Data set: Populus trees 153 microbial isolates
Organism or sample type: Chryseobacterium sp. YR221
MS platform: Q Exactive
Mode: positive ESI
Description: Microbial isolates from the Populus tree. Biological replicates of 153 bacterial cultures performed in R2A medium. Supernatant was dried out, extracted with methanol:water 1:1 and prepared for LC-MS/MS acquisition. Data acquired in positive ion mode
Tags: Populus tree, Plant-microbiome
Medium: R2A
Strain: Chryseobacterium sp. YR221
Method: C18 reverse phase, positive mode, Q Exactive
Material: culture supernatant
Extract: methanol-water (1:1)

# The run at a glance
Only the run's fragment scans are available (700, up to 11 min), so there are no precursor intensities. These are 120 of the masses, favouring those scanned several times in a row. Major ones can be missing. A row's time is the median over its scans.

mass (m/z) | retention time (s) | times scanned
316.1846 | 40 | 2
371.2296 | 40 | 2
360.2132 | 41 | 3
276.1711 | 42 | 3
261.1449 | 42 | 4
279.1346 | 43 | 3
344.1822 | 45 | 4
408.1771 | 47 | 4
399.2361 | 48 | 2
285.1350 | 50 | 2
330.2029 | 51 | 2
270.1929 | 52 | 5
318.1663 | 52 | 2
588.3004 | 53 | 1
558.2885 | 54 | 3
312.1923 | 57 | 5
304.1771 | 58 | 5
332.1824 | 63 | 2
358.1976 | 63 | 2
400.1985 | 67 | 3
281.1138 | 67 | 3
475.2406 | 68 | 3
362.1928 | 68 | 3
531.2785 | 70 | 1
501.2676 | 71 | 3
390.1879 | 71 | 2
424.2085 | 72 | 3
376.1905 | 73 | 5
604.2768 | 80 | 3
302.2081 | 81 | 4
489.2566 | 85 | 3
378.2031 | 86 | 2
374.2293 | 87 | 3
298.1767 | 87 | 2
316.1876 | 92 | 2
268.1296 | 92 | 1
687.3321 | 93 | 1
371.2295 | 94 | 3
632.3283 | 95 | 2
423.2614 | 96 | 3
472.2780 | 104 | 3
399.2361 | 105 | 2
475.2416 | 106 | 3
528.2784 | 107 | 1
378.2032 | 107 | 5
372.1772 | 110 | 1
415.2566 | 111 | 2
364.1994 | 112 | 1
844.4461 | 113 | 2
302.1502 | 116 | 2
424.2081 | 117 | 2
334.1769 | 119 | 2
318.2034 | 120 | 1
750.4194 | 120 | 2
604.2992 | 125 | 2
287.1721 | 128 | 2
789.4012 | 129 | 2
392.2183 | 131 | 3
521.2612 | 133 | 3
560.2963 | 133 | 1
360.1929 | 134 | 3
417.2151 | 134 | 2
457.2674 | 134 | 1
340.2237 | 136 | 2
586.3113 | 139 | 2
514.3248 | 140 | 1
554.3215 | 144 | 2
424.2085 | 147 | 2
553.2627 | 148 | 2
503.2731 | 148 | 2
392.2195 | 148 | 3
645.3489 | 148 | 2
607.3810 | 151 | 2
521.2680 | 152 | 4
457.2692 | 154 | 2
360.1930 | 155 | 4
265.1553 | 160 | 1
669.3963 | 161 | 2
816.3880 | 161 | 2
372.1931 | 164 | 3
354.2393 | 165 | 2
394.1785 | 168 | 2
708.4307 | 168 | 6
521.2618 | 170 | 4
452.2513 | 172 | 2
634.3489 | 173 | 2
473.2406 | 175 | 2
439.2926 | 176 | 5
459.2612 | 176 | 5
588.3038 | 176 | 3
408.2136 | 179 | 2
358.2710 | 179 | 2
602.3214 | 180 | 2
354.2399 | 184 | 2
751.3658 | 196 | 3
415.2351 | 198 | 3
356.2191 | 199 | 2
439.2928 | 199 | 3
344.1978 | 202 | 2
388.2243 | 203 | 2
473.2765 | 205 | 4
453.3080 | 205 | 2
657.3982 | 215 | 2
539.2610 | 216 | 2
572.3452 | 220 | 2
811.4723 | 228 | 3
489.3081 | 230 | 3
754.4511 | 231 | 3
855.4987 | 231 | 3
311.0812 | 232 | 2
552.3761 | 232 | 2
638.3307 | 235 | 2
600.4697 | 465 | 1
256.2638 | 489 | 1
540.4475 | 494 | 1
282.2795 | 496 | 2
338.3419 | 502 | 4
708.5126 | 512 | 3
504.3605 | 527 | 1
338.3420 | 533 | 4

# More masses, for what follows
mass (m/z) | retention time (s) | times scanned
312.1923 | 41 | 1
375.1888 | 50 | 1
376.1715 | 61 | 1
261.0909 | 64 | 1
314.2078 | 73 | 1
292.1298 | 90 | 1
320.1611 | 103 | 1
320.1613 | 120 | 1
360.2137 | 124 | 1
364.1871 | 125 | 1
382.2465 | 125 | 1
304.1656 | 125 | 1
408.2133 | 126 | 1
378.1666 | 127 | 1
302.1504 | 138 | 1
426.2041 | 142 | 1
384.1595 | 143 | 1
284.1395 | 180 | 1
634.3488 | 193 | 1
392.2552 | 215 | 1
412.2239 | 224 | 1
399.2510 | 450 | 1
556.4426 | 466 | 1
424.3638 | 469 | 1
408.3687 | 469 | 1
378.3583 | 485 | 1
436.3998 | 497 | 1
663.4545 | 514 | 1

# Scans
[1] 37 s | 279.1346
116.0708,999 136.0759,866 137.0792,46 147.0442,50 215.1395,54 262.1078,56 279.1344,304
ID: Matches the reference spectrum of tyrosyl-proline. Formula C14H18N2O4, ion [M+H]+, structure NC(Cc1ccc(O)cc1)C(=O)N1CCCC1C(=O)O.
Annotated peaks: 279.1344: C14H19N2O4+ precursor | 262.1078: C14H16NO4+ loss of NH3 | 147.0442: C9H7O2+ | 116.0708: C5H10NO2+

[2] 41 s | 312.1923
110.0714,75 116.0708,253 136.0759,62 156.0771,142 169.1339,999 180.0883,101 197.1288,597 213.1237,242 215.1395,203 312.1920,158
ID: Tentatively Pro-Val-Pro, CC(C)C(NC(=O)C1CCCN1)C(=O)N1CCCC1C(=O)O or a related isomer (C15H25N3O4, [M+H]+). (p = 0.52). Likely class: Carboxylic acids and derivatives.
Annotated peaks: 312.1920: C15H26N3O4+ precursor | 215.1395: C10H19N2O3+ loss of C5H7NO | 213.1237: C10H17N2O3+ loss of C5H9NO | 197.1288: C10H17N2O2+ | 169.1339: C9H17N2O+ | 156.0771: C6H10N3O2+ | 116.0708: C5H10NO2+ | 110.0714: C5H8N3+
Candidates for C15H25N3O4 [M+H]+, with the chance of each: Pro-Val-Pro, CC(C)C(NC(=O)C1CCCN1)C(=O)N1CCCC1C(=O)O, p=0.41 | Val-pro-pro, CC(C)C(N)C(=O)N1CCCC1C(=O)N1CCCC1C(=O)O, p=0.11 | something else, p=0.48

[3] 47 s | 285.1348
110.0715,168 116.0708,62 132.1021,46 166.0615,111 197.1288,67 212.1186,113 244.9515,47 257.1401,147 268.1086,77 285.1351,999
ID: Tentatively CYCLO(-HIS-PHE), O=C1NC(Cc2cnc[nH]2)C(=O)NC1Cc1ccccc1 or a related isomer (C15H16N4O2, [M+H]+). (p = 0.61). Likely class: Carboxylic acids and derivatives.
Annotated peaks: 285.1351: C15H17N4O2+ precursor | 268.1086: C15H14N3O2+ loss of NH3 | 257.1401: C14H17N4O+ loss of CO | 212.1186: C13H14N3+ loss of C2H3NO2 | 166.0615: C7H8N3O2+ | 116.0708: C5H10NO2+ | 110.0715: C5H8N3+

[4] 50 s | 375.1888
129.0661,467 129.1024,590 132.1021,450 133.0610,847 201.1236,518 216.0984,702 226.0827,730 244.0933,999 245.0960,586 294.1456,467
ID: Tentatively Glu-Asn-Ile, CCC(C)C(NC(=O)C(CC(N)=O)NC(=O)C(N)CCC(=O)O)C(=O)O or a related isomer (C15H26N4O7, [M+H]+). (p = 0.51).
Annotated peaks: 294.1456: C14H20N3O4+ | 244.0933: C9H14N3O5+ | 226.0827: C9H12N3O4+ | 216.0984: C8H14N3O4+ | 201.1236: C9H17N2O3+ | 133.0610: C4H9N2O3+ | 132.1021: C6H14NO2+ | 129.0661: C5H9N2O2+

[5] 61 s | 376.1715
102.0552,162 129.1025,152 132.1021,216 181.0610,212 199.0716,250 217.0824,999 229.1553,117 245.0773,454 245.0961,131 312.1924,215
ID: Tentatively Asp-Glu-Ile, CCC(C)C(NC(=O)C(CCC(=O)O)NC(=O)C(N)CC(=O)O)C(=O)O or a related isomer (C15H25N3O8, [M+H]+). (p = 0.50).
Annotated peaks: 245.0773: C9H13N2O6+ | 229.1553: C11H21N2O3+ | 217.0824: C8H13N2O5+ | 199.0716: C8H11N2O4+ | 181.0610: C8H9N2O3+ | 132.1021: C6H14NO2+ | 102.0552: C4H8NO2+

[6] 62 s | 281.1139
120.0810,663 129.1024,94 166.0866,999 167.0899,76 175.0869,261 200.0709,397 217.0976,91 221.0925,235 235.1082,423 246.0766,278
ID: [M+H]+, C13H16N2O5, NC(CC(=O)O)C(=O)NC(Cc1ccccc1)C(=O)O, Asp-Phe [level 2] Stereochemistry is not determined.
Annotated peaks: 246.0766: C13H12NO4+ loss of H2O + NH3 | 235.1082: C12H15N2O3+ loss of CH2O2 | 221.0925: C11H13N2O3+ loss of C2H4O2 | 217.0976: C12H13N2O2+ loss of CH2O2 + H2O | 200.0709: C12H10NO2+ | 175.0869: C10H11N2O+ | 166.0866: C9H12NO2+

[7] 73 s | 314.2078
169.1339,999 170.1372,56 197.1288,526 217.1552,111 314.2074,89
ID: Likely Pro-Val-Val, CC(C)C(NC(=O)C(NC(=O)C1CCCN1)C(C)C)C(=O)O or a close isomer (C15H27N3O4, [M+H]+). (p = 0.79). Likely class: Polypeptides.
Annotated peaks: 314.2074: C15H28N3O4+ precursor | 217.1552: C10H21N2O3+ loss of C5H7NO | 197.1288: C10H17N2O2+ | 169.1339: C9H17N2O+

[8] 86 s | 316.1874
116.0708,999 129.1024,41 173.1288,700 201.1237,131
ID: Tentatively Leu-Ser-Pro, CC(C)CC(N)C(=O)NC(CO)C(=O)N1CCCC1C(=O)O or a related isomer (C14H25N3O5, [M+H]+). (p = 0.51).
Annotated peaks: 201.1237: C9H17N2O3+ | 173.1288: C8H17N2O2+ | 116.0708: C5H10NO2+

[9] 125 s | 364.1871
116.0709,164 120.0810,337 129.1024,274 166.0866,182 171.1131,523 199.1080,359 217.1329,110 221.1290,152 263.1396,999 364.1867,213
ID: Likely Thr-Pro-Phe, CC(O)C(N)C(=O)N1CCCC1C(=O)NC(Cc1ccccc1)C(=O)O or a close isomer (C18H25N3O5, [M+H]+). (p = 0.73). Likely class: Polypeptides.
Annotated peaks: 364.1867: C18H26N3O5+ precursor | 263.1396: C14H19N2O3+ | 221.1290: C12H17N2O2+ | 217.1329: C13H17N2O+ | 199.1080: C9H15N2O3+ | 171.1131: C8H15N2O2+ | 166.0866: C9H12NO2+ | 116.0709: C5H10NO2+

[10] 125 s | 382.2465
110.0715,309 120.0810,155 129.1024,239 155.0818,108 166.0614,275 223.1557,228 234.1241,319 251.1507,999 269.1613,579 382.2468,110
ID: Tentatively CCC(C)C(N)C(=O)NC(Cc1cnc[nH]1)C(=O)NC(CC(C)C)C(=O)O or a related isomer (C18H31N5O4, [M+H]+). (p = 0.52). Likely class: Polypeptides.
Annotated peaks: 382.2468: C18H32N5O4+ precursor | 269.1613: C12H21N4O3+ | 251.1507: C12H19N4O2+ | 234.1241: C12H16N3O2+ | 223.1557: C11H19N4O+ | 166.0614: C7H8N3O2+ | 155.0818: C7H11N2O2+ | 110.0715: C5H8N3+

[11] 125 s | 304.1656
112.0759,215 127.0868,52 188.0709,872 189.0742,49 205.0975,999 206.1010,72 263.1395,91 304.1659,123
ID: Tentatively Val-trp, CC(C)C(N)C(=O)NC(Cc1c[nH]c2ccccc12)C(=O)O or a related isomer (C16H21N3O3, [M+H]+). (p = 0.60). Likely class: Carboxylic acids and derivatives.
Annotated peaks: 304.1659: C16H22N3O3+ precursor | 263.1395: C14H19N2O3+ loss of C2H3N | 205.0975: C11H13N2O2+ loss of C5H9NO | 188.0709: C11H10NO2+ | 127.0868: C6H11N2O+ | 112.0759: C6H10NO+

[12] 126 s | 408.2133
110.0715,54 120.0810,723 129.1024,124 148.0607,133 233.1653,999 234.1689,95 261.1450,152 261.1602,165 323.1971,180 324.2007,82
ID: Tentatively Phe-Leu-Glu, CC(C)CC(NC(=O)C(N)Cc1ccccc1)C(=O)NC(CCC(=O)O)C(=O)O or a related isomer (C20H29N3O6, [M+H]+). (p = 0.52).
Annotated peaks: 323.1971: C17H27N2O4+ loss of C3H3NO2 | 261.1602: C15H21N2O2+ | 261.1450: C11H21N2O5+ | 233.1653: C14H21N2O+ | 148.0607: C5H10NO4+ | 110.0715: C5H8N3+
Candidates for C20H29N3O6 [M+H]+, with the chance of each: Phe-Leu-Glu, CC(C)CC(NC(=O)C(N)Cc1ccccc1)C(=O)NC(CCC(=O)O)C(=O)O, p=0.15 | Phe-Ile-Glu, CCC(C)C(NC(=O)C(N)Cc1ccccc1)C(=O)NC(CCC(=O)O)C(=O)O, p=0.11 | Ile-Phe-Glu, CCC(C)C(N)C(=O)NC(Cc1ccccc1)C(=O)NC(CCC(=O)O)C(=O)O, p=0.03 | something else, p=0.71

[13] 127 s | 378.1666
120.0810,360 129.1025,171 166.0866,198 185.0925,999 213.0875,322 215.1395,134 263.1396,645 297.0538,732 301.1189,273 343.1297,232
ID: Tentatively Asp-Pro-Phe, NC(CC(=O)O)C(=O)N1CCCC1C(=O)NC(Cc1ccccc1)C(=O)O or a related isomer (C18H23N3O6, [M+H]+). (p = 0.52).
Annotated peaks: 343.1297: C18H19N2O5+ loss of H2O + NH3 | 301.1189: C16H17N2O4+ loss of C2H7NO2 | 263.1396: C14H19N2O3+ | 215.1395: C10H19N2O3+ | 213.0875: C9H13N2O4+ | 185.0925: C8H13N2O3+ | 166.0866: C9H12NO2+
Candidates for C18H23N3O6 [M+H]+, with the chance of each: Asp-Pro-Phe, NC(CC(=O)O)C(=O)N1CCCC1C(=O)NC(Cc1ccccc1)C(=O)O, p=0.27 | something else, p=0.73

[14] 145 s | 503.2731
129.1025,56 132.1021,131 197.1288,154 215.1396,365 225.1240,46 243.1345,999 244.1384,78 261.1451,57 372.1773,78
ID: Tentatively CC(C)CC(N)C(=O)NC(CCC(=O)O)C(=O)NC(CCC(=O)O)C(=O)NC(CC(C)C)C(=O)O or a related isomer (C22H38N4O9, [M+H]+). (p = 0.51). Likely class: Polypeptides.
Annotated peaks: 372.1773: C16H26N3O7+ | 261.1451: C11H21N2O5+ | 243.1345: C11H19N2O4+ | 225.1240: C11H17N2O3+ | 215.1396: C10H19N2O3+ | 197.1288: C10H17N2O2+ | 132.1021: C6H14NO2+
Candidates for C22H38N4O9 [M+H]+, with the chance of each: CC(C)CC(N)C(=O)NC(CCC(=O)O)C(=O)NC(CCC(=O)O)C(=O)NC(CC(C)C)C(=O)O, p=0.16 | something else, p=0.84

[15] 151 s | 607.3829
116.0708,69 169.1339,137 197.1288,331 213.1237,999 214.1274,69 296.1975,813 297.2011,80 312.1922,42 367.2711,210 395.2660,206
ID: Tentatively CC(C)C(NC(=O)C1CCCN1)C(=O)NC(C(=O)NC(C(=O)N1CCCC1C(=O)N1CCCC1C(=O)O)C(C)C)C(C)C or a related isomer (C30H50N6O7, [M+H]+). (p = 0.65).
Annotated peaks: 395.2660: C20H35N4O4+ | 367.2711: C19H35N4O3+ | 312.1922: C15H26N3O4+ | 296.1975: C15H26N3O3+ | 213.1237: C10H17N2O3+ | 197.1288: C10H17N2O2+ | 169.1339: C9H17N2O+ | 116.0708: C5H10NO2+

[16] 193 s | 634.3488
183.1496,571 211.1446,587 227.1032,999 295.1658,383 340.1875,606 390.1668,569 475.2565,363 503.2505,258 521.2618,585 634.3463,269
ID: Tentatively CCC(C)C(NC(=O)C(Cc1ccc(O)cc1)NC(=O)C(CC(C)C)NC(=O)C1CCCN1C(=O)C(N)CCC(=O)O)C(=O)O or a related isomer (C31H47N5O9, [M+H]+). (p = 0.51).
Annotated peaks: 634.3463: C31H48N5O9+ precursor | 521.2618: C25H37N4O8+ | 503.2505: C25H35N4O7+ | 475.2565: C24H35N4O6+ | 390.1668: C19H24N3O6+ | 340.1875: C16H26N3O5+ | 295.1658: C15H23N2O4+ | 227.1032: C10H15N2O4+ | 211.1446: C11H19N2O2+ | 183.1496: C10H19N2O+

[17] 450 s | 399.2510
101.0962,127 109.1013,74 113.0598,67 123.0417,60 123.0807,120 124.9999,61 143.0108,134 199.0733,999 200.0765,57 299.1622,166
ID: C18H39O7P, [M+H]+: Tri(butoxyethyl)phosphate or an isomer (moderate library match). CCCCOCCOP(=O)(OCCOCCCC)OCCOCCCC.
Annotated peaks: 299.1622: C12H28O6P+ | 199.0733: C6H16O5P+ | 143.0108: C2H8O5P+ | 124.9999: C2H6O4P+

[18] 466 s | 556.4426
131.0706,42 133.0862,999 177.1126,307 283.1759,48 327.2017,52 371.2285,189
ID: Tentatively Octaethylene glycol monododecyl ether, CCCCCCCCCCCCOCCOCCOCCOCCOCCOCCOCCOCCO or a related isomer (C28H58O9, [M+NH4]+). (p = 0.68). Likely class: Organooxygen compounds.
Annotated peaks: 371.2285: C16H35O9+ | 327.2017: C14H31O8+ | 283.1759: C12H27O7+ | 177.1126: C8H17O4+ | 133.0862: C6H13O3+ | 131.0706: C6H11O3+

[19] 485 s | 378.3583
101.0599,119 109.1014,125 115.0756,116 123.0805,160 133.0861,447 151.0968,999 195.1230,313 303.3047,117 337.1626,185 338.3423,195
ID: Tentatively 2-[2-(2-pentadecoxyethoxy)ethoxy]ethanol, CCCCCCCCCCCCCCCOCCOCCOCCO or a related isomer (C21H44O4, [M+NH4]+). (p = 0.54).
Annotated peaks: 151.0968: C6H15O4+ | 123.0805: C8H11O+ | 115.0756: C6H11O2+ | 109.1014: C8H13+ | 101.0599: C5H9O2+

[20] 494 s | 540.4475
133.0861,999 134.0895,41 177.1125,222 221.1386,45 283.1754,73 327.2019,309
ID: Tentatively CCCCCCCCCCCCCCOCCOCCOCCOCCOCCOCCOCCO or a related isomer (C28H58O8, [M+NH4]+). (p = 0.51).
Annotated peaks: 327.2019: C14H31O8+ | 283.1754: C12H27O7+

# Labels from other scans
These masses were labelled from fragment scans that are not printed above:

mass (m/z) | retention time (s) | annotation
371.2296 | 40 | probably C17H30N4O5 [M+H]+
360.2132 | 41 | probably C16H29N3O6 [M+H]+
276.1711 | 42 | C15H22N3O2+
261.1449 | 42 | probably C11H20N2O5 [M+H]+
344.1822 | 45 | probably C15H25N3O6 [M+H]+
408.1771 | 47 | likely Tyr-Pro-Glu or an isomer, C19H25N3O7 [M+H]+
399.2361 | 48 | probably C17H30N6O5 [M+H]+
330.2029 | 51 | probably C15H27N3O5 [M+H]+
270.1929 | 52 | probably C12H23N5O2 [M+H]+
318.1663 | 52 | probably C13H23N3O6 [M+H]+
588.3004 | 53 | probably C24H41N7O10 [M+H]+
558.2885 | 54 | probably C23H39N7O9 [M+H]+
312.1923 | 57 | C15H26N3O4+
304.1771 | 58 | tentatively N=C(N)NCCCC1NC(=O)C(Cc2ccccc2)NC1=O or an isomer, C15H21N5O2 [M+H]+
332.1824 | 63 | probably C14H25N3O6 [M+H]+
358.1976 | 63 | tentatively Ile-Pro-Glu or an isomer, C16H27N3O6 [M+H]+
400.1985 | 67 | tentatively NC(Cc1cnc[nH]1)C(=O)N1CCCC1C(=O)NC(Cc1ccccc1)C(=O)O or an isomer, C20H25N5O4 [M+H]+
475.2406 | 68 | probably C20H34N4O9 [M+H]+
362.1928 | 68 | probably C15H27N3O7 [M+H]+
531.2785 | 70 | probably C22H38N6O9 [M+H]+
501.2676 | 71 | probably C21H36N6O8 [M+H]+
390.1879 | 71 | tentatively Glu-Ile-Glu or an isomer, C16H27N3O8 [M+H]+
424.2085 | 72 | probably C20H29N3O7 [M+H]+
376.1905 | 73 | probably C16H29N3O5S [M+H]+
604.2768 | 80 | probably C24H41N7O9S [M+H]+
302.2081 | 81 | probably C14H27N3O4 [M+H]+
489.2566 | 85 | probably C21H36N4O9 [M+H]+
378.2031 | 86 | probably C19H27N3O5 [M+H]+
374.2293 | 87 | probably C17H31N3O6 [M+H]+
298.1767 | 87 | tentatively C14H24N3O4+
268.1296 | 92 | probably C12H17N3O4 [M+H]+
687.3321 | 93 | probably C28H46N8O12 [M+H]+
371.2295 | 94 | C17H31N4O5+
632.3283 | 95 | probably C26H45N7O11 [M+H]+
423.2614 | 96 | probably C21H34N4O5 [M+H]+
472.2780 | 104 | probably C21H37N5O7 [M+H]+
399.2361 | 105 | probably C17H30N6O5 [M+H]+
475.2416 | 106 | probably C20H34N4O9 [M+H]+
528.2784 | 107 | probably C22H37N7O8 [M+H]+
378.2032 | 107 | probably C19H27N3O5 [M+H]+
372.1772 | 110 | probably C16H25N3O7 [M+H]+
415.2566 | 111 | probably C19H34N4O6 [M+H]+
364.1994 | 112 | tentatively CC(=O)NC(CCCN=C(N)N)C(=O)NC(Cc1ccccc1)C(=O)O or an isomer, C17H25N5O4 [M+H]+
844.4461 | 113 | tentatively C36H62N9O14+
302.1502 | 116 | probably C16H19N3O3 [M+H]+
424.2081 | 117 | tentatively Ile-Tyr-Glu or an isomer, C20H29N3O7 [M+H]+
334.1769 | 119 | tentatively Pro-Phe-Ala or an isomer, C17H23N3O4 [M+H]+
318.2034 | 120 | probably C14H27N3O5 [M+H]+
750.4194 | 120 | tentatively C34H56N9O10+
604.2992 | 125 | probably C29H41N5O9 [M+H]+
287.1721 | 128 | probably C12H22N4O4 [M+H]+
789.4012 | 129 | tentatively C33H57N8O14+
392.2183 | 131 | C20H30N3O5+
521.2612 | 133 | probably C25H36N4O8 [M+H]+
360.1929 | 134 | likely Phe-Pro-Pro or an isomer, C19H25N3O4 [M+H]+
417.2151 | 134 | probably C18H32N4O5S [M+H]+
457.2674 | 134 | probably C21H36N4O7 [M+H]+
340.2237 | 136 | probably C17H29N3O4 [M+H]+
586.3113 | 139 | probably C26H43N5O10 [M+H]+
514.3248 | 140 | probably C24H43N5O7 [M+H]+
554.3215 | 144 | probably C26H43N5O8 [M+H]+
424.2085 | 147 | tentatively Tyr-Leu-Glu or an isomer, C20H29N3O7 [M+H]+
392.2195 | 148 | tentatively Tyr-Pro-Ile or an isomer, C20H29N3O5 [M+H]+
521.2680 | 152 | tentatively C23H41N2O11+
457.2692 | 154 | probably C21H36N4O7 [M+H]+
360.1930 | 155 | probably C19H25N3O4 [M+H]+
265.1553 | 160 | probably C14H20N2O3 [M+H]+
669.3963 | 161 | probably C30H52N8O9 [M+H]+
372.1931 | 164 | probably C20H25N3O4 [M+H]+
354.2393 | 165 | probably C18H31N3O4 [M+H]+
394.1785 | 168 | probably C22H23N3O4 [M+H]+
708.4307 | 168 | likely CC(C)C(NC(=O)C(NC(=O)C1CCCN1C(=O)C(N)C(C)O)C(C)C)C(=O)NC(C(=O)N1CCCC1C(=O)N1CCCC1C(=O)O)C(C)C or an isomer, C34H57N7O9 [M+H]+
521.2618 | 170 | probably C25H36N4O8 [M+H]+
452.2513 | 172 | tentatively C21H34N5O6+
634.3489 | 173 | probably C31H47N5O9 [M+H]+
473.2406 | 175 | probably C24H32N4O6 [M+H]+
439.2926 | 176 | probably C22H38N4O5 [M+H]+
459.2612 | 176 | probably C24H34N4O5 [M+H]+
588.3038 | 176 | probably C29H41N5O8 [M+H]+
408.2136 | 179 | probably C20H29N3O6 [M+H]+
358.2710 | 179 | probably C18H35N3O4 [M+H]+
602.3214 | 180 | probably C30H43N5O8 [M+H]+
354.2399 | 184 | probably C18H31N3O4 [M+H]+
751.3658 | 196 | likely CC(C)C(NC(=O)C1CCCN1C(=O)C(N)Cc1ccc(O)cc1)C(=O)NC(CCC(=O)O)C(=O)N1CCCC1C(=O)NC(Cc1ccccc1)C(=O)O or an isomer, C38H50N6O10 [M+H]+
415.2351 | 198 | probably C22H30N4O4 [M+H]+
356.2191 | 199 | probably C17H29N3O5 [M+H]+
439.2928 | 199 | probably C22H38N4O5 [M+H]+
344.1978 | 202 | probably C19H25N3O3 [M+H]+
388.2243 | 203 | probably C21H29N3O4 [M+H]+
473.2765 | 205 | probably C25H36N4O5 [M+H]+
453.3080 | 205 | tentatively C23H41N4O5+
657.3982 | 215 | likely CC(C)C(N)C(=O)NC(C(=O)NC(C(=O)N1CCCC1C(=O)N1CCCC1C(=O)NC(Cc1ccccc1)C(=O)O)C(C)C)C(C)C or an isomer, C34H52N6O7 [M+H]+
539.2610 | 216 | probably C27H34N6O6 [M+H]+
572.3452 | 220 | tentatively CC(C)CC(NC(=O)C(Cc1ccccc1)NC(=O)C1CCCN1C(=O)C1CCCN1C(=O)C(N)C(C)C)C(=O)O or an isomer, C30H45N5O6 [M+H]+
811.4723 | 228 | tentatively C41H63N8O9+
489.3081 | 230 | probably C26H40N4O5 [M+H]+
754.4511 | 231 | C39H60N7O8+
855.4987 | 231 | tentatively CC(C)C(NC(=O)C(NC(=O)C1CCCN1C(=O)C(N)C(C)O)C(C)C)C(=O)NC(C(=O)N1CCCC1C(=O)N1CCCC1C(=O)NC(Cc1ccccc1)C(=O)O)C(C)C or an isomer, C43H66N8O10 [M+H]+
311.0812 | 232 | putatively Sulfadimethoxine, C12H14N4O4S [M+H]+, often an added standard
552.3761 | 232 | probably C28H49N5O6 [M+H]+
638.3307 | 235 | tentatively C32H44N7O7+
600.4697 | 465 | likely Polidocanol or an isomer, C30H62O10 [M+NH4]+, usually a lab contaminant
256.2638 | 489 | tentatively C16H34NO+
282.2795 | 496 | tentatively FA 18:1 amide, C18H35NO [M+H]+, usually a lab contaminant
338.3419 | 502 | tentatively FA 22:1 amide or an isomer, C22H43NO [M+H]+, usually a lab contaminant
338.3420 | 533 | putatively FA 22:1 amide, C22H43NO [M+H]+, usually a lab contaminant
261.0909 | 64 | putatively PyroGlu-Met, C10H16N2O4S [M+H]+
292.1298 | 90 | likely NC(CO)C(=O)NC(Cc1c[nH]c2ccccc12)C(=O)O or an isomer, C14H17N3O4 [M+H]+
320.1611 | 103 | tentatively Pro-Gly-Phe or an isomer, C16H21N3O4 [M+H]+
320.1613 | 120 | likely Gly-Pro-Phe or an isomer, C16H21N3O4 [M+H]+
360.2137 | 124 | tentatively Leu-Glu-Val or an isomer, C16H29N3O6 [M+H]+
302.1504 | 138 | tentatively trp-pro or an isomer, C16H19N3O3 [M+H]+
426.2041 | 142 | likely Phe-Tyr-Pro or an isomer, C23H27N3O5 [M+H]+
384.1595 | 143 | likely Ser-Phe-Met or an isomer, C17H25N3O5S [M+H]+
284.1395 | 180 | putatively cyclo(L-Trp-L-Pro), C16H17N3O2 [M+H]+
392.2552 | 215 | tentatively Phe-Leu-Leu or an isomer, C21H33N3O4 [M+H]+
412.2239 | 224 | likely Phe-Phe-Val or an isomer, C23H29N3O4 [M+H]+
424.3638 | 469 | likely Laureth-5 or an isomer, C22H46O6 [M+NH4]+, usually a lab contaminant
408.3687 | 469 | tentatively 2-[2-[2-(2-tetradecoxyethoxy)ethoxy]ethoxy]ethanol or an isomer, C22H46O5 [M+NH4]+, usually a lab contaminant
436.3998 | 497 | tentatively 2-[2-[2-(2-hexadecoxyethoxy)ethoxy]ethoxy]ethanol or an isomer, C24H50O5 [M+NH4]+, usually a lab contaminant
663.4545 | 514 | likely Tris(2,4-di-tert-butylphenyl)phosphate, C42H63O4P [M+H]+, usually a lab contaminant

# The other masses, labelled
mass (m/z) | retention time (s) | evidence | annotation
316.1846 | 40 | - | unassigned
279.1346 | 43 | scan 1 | putatively tyrosyl-proline, C14H18N2O4 [M+H]+
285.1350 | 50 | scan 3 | tentatively CYCLO(-HIS-PHE) or an isomer, C15H16N4O2 [M+H]+
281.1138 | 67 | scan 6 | putatively Asp-Phe, C13H16N2O5 [M+H]+
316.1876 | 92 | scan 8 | tentatively Leu-Ser-Pro or an isomer, C14H25N3O5 [M+H]+
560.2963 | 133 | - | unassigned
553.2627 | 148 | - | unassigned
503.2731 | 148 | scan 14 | tentatively CC(C)CC(N)C(=O)NC(CCC(=O)O)C(=O)NC(CCC(=O)O)C(=O)NC(CC(C)C)C(=O)O or an isomer, C22H38N4O9 [M+H]+
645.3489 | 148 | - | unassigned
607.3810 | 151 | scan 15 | tentatively CC(C)C(NC(=O)C1CCCN1)C(=O)NC(C(=O)NC(C(=O)N1CCCC1C(=O)N1CCCC1C(=O)O)C(C)C)C(C)C or an isomer, C30H50N6O7 [M+H]+
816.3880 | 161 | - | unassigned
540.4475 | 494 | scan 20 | tentatively CCCCCCCCCCCCCCOCCOCCOCCOCCOCCOCCOCCO or an isomer, C28H58O8 [M+NH4]+, usually a lab contaminant
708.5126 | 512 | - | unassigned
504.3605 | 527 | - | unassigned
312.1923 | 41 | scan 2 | tentatively Pro-Val-Pro or an isomer, C15H25N3O4 [M+H]+
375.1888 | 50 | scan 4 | tentatively Glu-Asn-Ile or an isomer, C15H26N4O7 [M+H]+
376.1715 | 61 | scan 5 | tentatively Asp-Glu-Ile or an isomer, C15H25N3O8 [M+H]+
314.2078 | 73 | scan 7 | likely Pro-Val-Val or an isomer, C15H27N3O4 [M+H]+
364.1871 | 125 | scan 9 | likely Thr-Pro-Phe or an isomer, C18H25N3O5 [M+H]+
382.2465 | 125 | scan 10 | tentatively CCC(C)C(N)C(=O)NC(Cc1cnc[nH]1)C(=O)NC(CC(C)C)C(=O)O or an isomer, C18H31N5O4 [M+H]+
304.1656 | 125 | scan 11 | tentatively Val-trp or an isomer, C16H21N3O3 [M+H]+
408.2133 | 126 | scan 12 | tentatively Phe-Leu-Glu or an isomer, C20H29N3O6 [M+H]+
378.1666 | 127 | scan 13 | tentatively Asp-Pro-Phe or an isomer, C18H23N3O6 [M+H]+
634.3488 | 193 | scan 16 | tentatively CCC(C)C(NC(=O)C(Cc1ccc(O)cc1)NC(=O)C(CC(C)C)NC(=O)C1CCCN1C(=O)C(N)CCC(=O)O)C(=O)O or an isomer, C31H47N5O9 [M+H]+
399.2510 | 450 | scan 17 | tentatively Tri(butoxyethyl)phosphate or an isomer, C18H39O7P [M+H]+, usually a lab contaminant
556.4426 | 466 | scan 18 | tentatively Octaethylene glycol monododecyl ether or an isomer, C28H58O9 [M+NH4]+, usually a lab contaminant
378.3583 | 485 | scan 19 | tentatively 2-[2-(2-pentadecoxyethoxy)ethoxy]ethanol or an isomer, C21H44O4 [M+NH4]+, usually a lab contaminant

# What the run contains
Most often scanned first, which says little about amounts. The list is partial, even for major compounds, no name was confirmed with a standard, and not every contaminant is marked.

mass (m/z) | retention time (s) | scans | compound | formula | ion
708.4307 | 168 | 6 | likely CC(C)C(NC(=O)C(NC(=O)C1CCCN1C(=O)C(N)C(C)O)C(C)C)C(=O)NC(C(=O)N1CCCC1C(=O)N1CCCC1C(=O)O)C(C)C or an isomer | C34H57N7O9 | [M+H]+
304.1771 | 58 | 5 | tentatively N=C(N)NCCCC1NC(=O)C(Cc2ccccc2)NC1=O or an isomer | C15H21N5O2 | [M+H]+
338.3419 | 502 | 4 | tentatively FA 22:1 amide or an isomer, usually a lab contaminant | C22H43NO | [M+H]+
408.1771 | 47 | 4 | likely Tyr-Pro-Glu or an isomer | C19H25N3O7 | [M+H]+
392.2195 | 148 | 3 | tentatively Tyr-Pro-Ile or an isomer | C20H29N3O5 | [M+H]+
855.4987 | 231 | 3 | tentatively CC(C)C(NC(=O)C(NC(=O)C1CCCN1C(=O)C(N)C(C)O)C(C)C)C(=O)NC(C(=O)N1CCCC1C(=O)N1CCCC1C(=O)NC(Cc1ccccc1)C(=O)O)C(C)C or an isomer | C43H66N8O10 | [M+H]+
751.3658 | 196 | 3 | likely CC(C)C(NC(=O)C1CCCN1C(=O)C(N)Cc1ccc(O)cc1)C(=O)NC(CCC(=O)O)C(=O)N1CCCC1C(=O)NC(Cc1ccccc1)C(=O)O or an isomer | C38H50N6O10 | [M+H]+
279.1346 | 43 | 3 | putatively tyrosyl-proline | C14H18N2O4 | [M+H]+
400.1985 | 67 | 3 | tentatively NC(Cc1cnc[nH]1)C(=O)N1CCCC1C(=O)NC(Cc1ccccc1)C(=O)O or an isomer | C20H25N5O4 | [M+H]+
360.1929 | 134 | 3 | likely Phe-Pro-Pro or an isomer | C19H25N3O4 | [M+H]+
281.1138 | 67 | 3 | putatively Asp-Phe | C13H16N2O5 | [M+H]+
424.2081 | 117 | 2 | tentatively Ile-Tyr-Glu or an isomer | C20H29N3O7 | [M+H]+
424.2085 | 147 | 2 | tentatively Tyr-Leu-Glu or an isomer | C20H29N3O7 | [M+H]+
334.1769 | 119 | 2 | tentatively Pro-Phe-Ala or an isomer | C17H23N3O4 | [M+H]+
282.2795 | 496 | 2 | tentatively FA 18:1 amide, usually a lab contaminant | C18H35NO | [M+H]+
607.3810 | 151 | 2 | tentatively CC(C)C(NC(=O)C1CCCN1)C(=O)NC(C(=O)NC(C(=O)N1CCCC1C(=O)N1CCCC1C(=O)O)C(C)C)C(C)C or an isomer | C30H50N6O7 | [M+H]+
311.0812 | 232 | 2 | putatively Sulfadimethoxine, often an added standard | C12H14N4O4S | [M+H]+
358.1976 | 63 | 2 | tentatively Ile-Pro-Glu or an isomer | C16H27N3O6 | [M+H]+
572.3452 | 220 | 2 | tentatively CC(C)CC(NC(=O)C(Cc1ccccc1)NC(=O)C1CCCN1C(=O)C1CCCN1C(=O)C(N)C(C)C)C(=O)O or an isomer | C30H45N5O6 | [M+H]+
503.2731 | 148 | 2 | tentatively CC(C)CC(N)C(=O)NC(CCC(=O)O)C(=O)NC(CCC(=O)O)C(=O)NC(CC(C)C)C(=O)O or an isomer | C22H38N4O9 | [M+H]+
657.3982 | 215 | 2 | likely CC(C)C(N)C(=O)NC(C(=O)NC(C(=O)N1CCCC1C(=O)N1CCCC1C(=O)NC(Cc1ccccc1)C(=O)O)C(C)C)C(C)C or an isomer | C34H52N6O7 | [M+H]+
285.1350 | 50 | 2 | tentatively CYCLO(-HIS-PHE) or an isomer | C15H16N4O2 | [M+H]+
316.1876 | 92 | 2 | tentatively Leu-Ser-Pro or an isomer | C14H25N3O5 | [M+H]+
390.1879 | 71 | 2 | tentatively Glu-Ile-Glu or an isomer | C16H27N3O8 | [M+H]+
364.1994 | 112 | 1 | tentatively CC(=O)NC(CCCN=C(N)N)C(=O)NC(Cc1ccccc1)C(=O)O or an isomer | C17H25N5O4 | [M+H]+
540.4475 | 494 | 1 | tentatively CCCCCCCCCCCCCCOCCOCCOCCOCCOCCOCCOCCO or an isomer, usually a lab contaminant | C28H58O8 | [M+NH4]+
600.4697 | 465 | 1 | likely Polidocanol or an isomer, usually a lab contaminant | C30H62O10 | [M+NH4]+
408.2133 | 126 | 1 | tentatively Phe-Leu-Glu or an isomer | C20H29N3O6 | [M+H]+
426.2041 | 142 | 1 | likely Phe-Tyr-Pro or an isomer | C23H27N3O5 | [M+H]+
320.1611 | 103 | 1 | tentatively Pro-Gly-Phe or an isomer | C16H21N3O4 | [M+H]+
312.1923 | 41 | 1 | tentatively Pro-Val-Pro or an isomer | C15H25N3O4 | [M+H]+
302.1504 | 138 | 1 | tentatively trp-pro or an isomer | C16H19N3O3 | [M+H]+
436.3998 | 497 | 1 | tentatively 2-[2-[2-(2-hexadecoxyethoxy)ethoxy]ethoxy]ethanol or an isomer, usually a lab contaminant | C24H50O5 | [M+NH4]+
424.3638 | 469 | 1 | likely Laureth-5 or an isomer, usually a lab contaminant | C22H46O6 | [M+NH4]+
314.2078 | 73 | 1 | likely Pro-Val-Val or an isomer | C15H27N3O4 | [M+H]+
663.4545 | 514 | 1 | likely Tris(2,4-di-tert-butylphenyl)phosphate, usually a lab contaminant | C42H63O4P | [M+H]+
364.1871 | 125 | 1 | likely Thr-Pro-Phe or an isomer | C18H25N3O5 | [M+H]+
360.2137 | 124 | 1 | tentatively Leu-Glu-Val or an isomer | C16H29N3O6 | [M+H]+
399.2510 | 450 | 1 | tentatively Tri(butoxyethyl)phosphate or an isomer, usually a lab contaminant | C18H39O7P | [M+H]+
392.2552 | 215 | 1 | tentatively Phe-Leu-Leu or an isomer | C21H33N3O4 | [M+H]+
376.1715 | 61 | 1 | tentatively Asp-Glu-Ile or an isomer | C15H25N3O8 | [M+H]+
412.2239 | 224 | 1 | likely Phe-Phe-Val or an isomer | C23H29N3O4 | [M+H]+
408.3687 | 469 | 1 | tentatively 2-[2-[2-(2-tetradecoxyethoxy)ethoxy]ethoxy]ethanol or an isomer, usually a lab contaminant | C22H46O5 | [M+NH4]+
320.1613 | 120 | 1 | likely Gly-Pro-Phe or an isomer | C16H21N3O4 | [M+H]+
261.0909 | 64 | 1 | putatively PyroGlu-Met | C10H16N2O4S | [M+H]+
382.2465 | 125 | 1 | tentatively CCC(C)C(N)C(=O)NC(Cc1cnc[nH]1)C(=O)NC(CC(C)C)C(=O)O or an isomer | C18H31N5O4 | [M+H]+
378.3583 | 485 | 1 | tentatively 2-[2-(2-pentadecoxyethoxy)ethoxy]ethanol or an isomer, usually a lab contaminant | C21H44O4 | [M+NH4]+
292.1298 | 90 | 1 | likely NC(CO)C(=O)NC(Cc1c[nH]c2ccccc12)C(=O)O or an isomer | C14H17N3O4 | [M+H]+
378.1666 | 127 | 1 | tentatively Asp-Pro-Phe or an isomer | C18H23N3O6 | [M+H]+
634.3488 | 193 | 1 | tentatively CCC(C)C(NC(=O)C(Cc1ccc(O)cc1)NC(=O)C(CC(C)C)NC(=O)C1CCCN1C(=O)C(N)CCC(=O)O)C(=O)O or an isomer | C31H47N5O9 | [M+H]+
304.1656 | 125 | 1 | tentatively Val-trp or an isomer | C16H21N3O3 | [M+H]+
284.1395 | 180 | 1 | putatively cyclo(L-Trp-L-Pro) | C16H17N3O2 | [M+H]+
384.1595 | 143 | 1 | likely Ser-Phe-Met or an isomer | C17H25N3O5S | [M+H]+
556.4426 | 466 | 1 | tentatively Octaethylene glycol monododecyl ether or an isomer, usually a lab contaminant | C28H58O9 | [M+NH4]+
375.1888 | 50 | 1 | tentatively Glu-Asn-Ile or an isomer | C15H26N4O7 | [M+H]+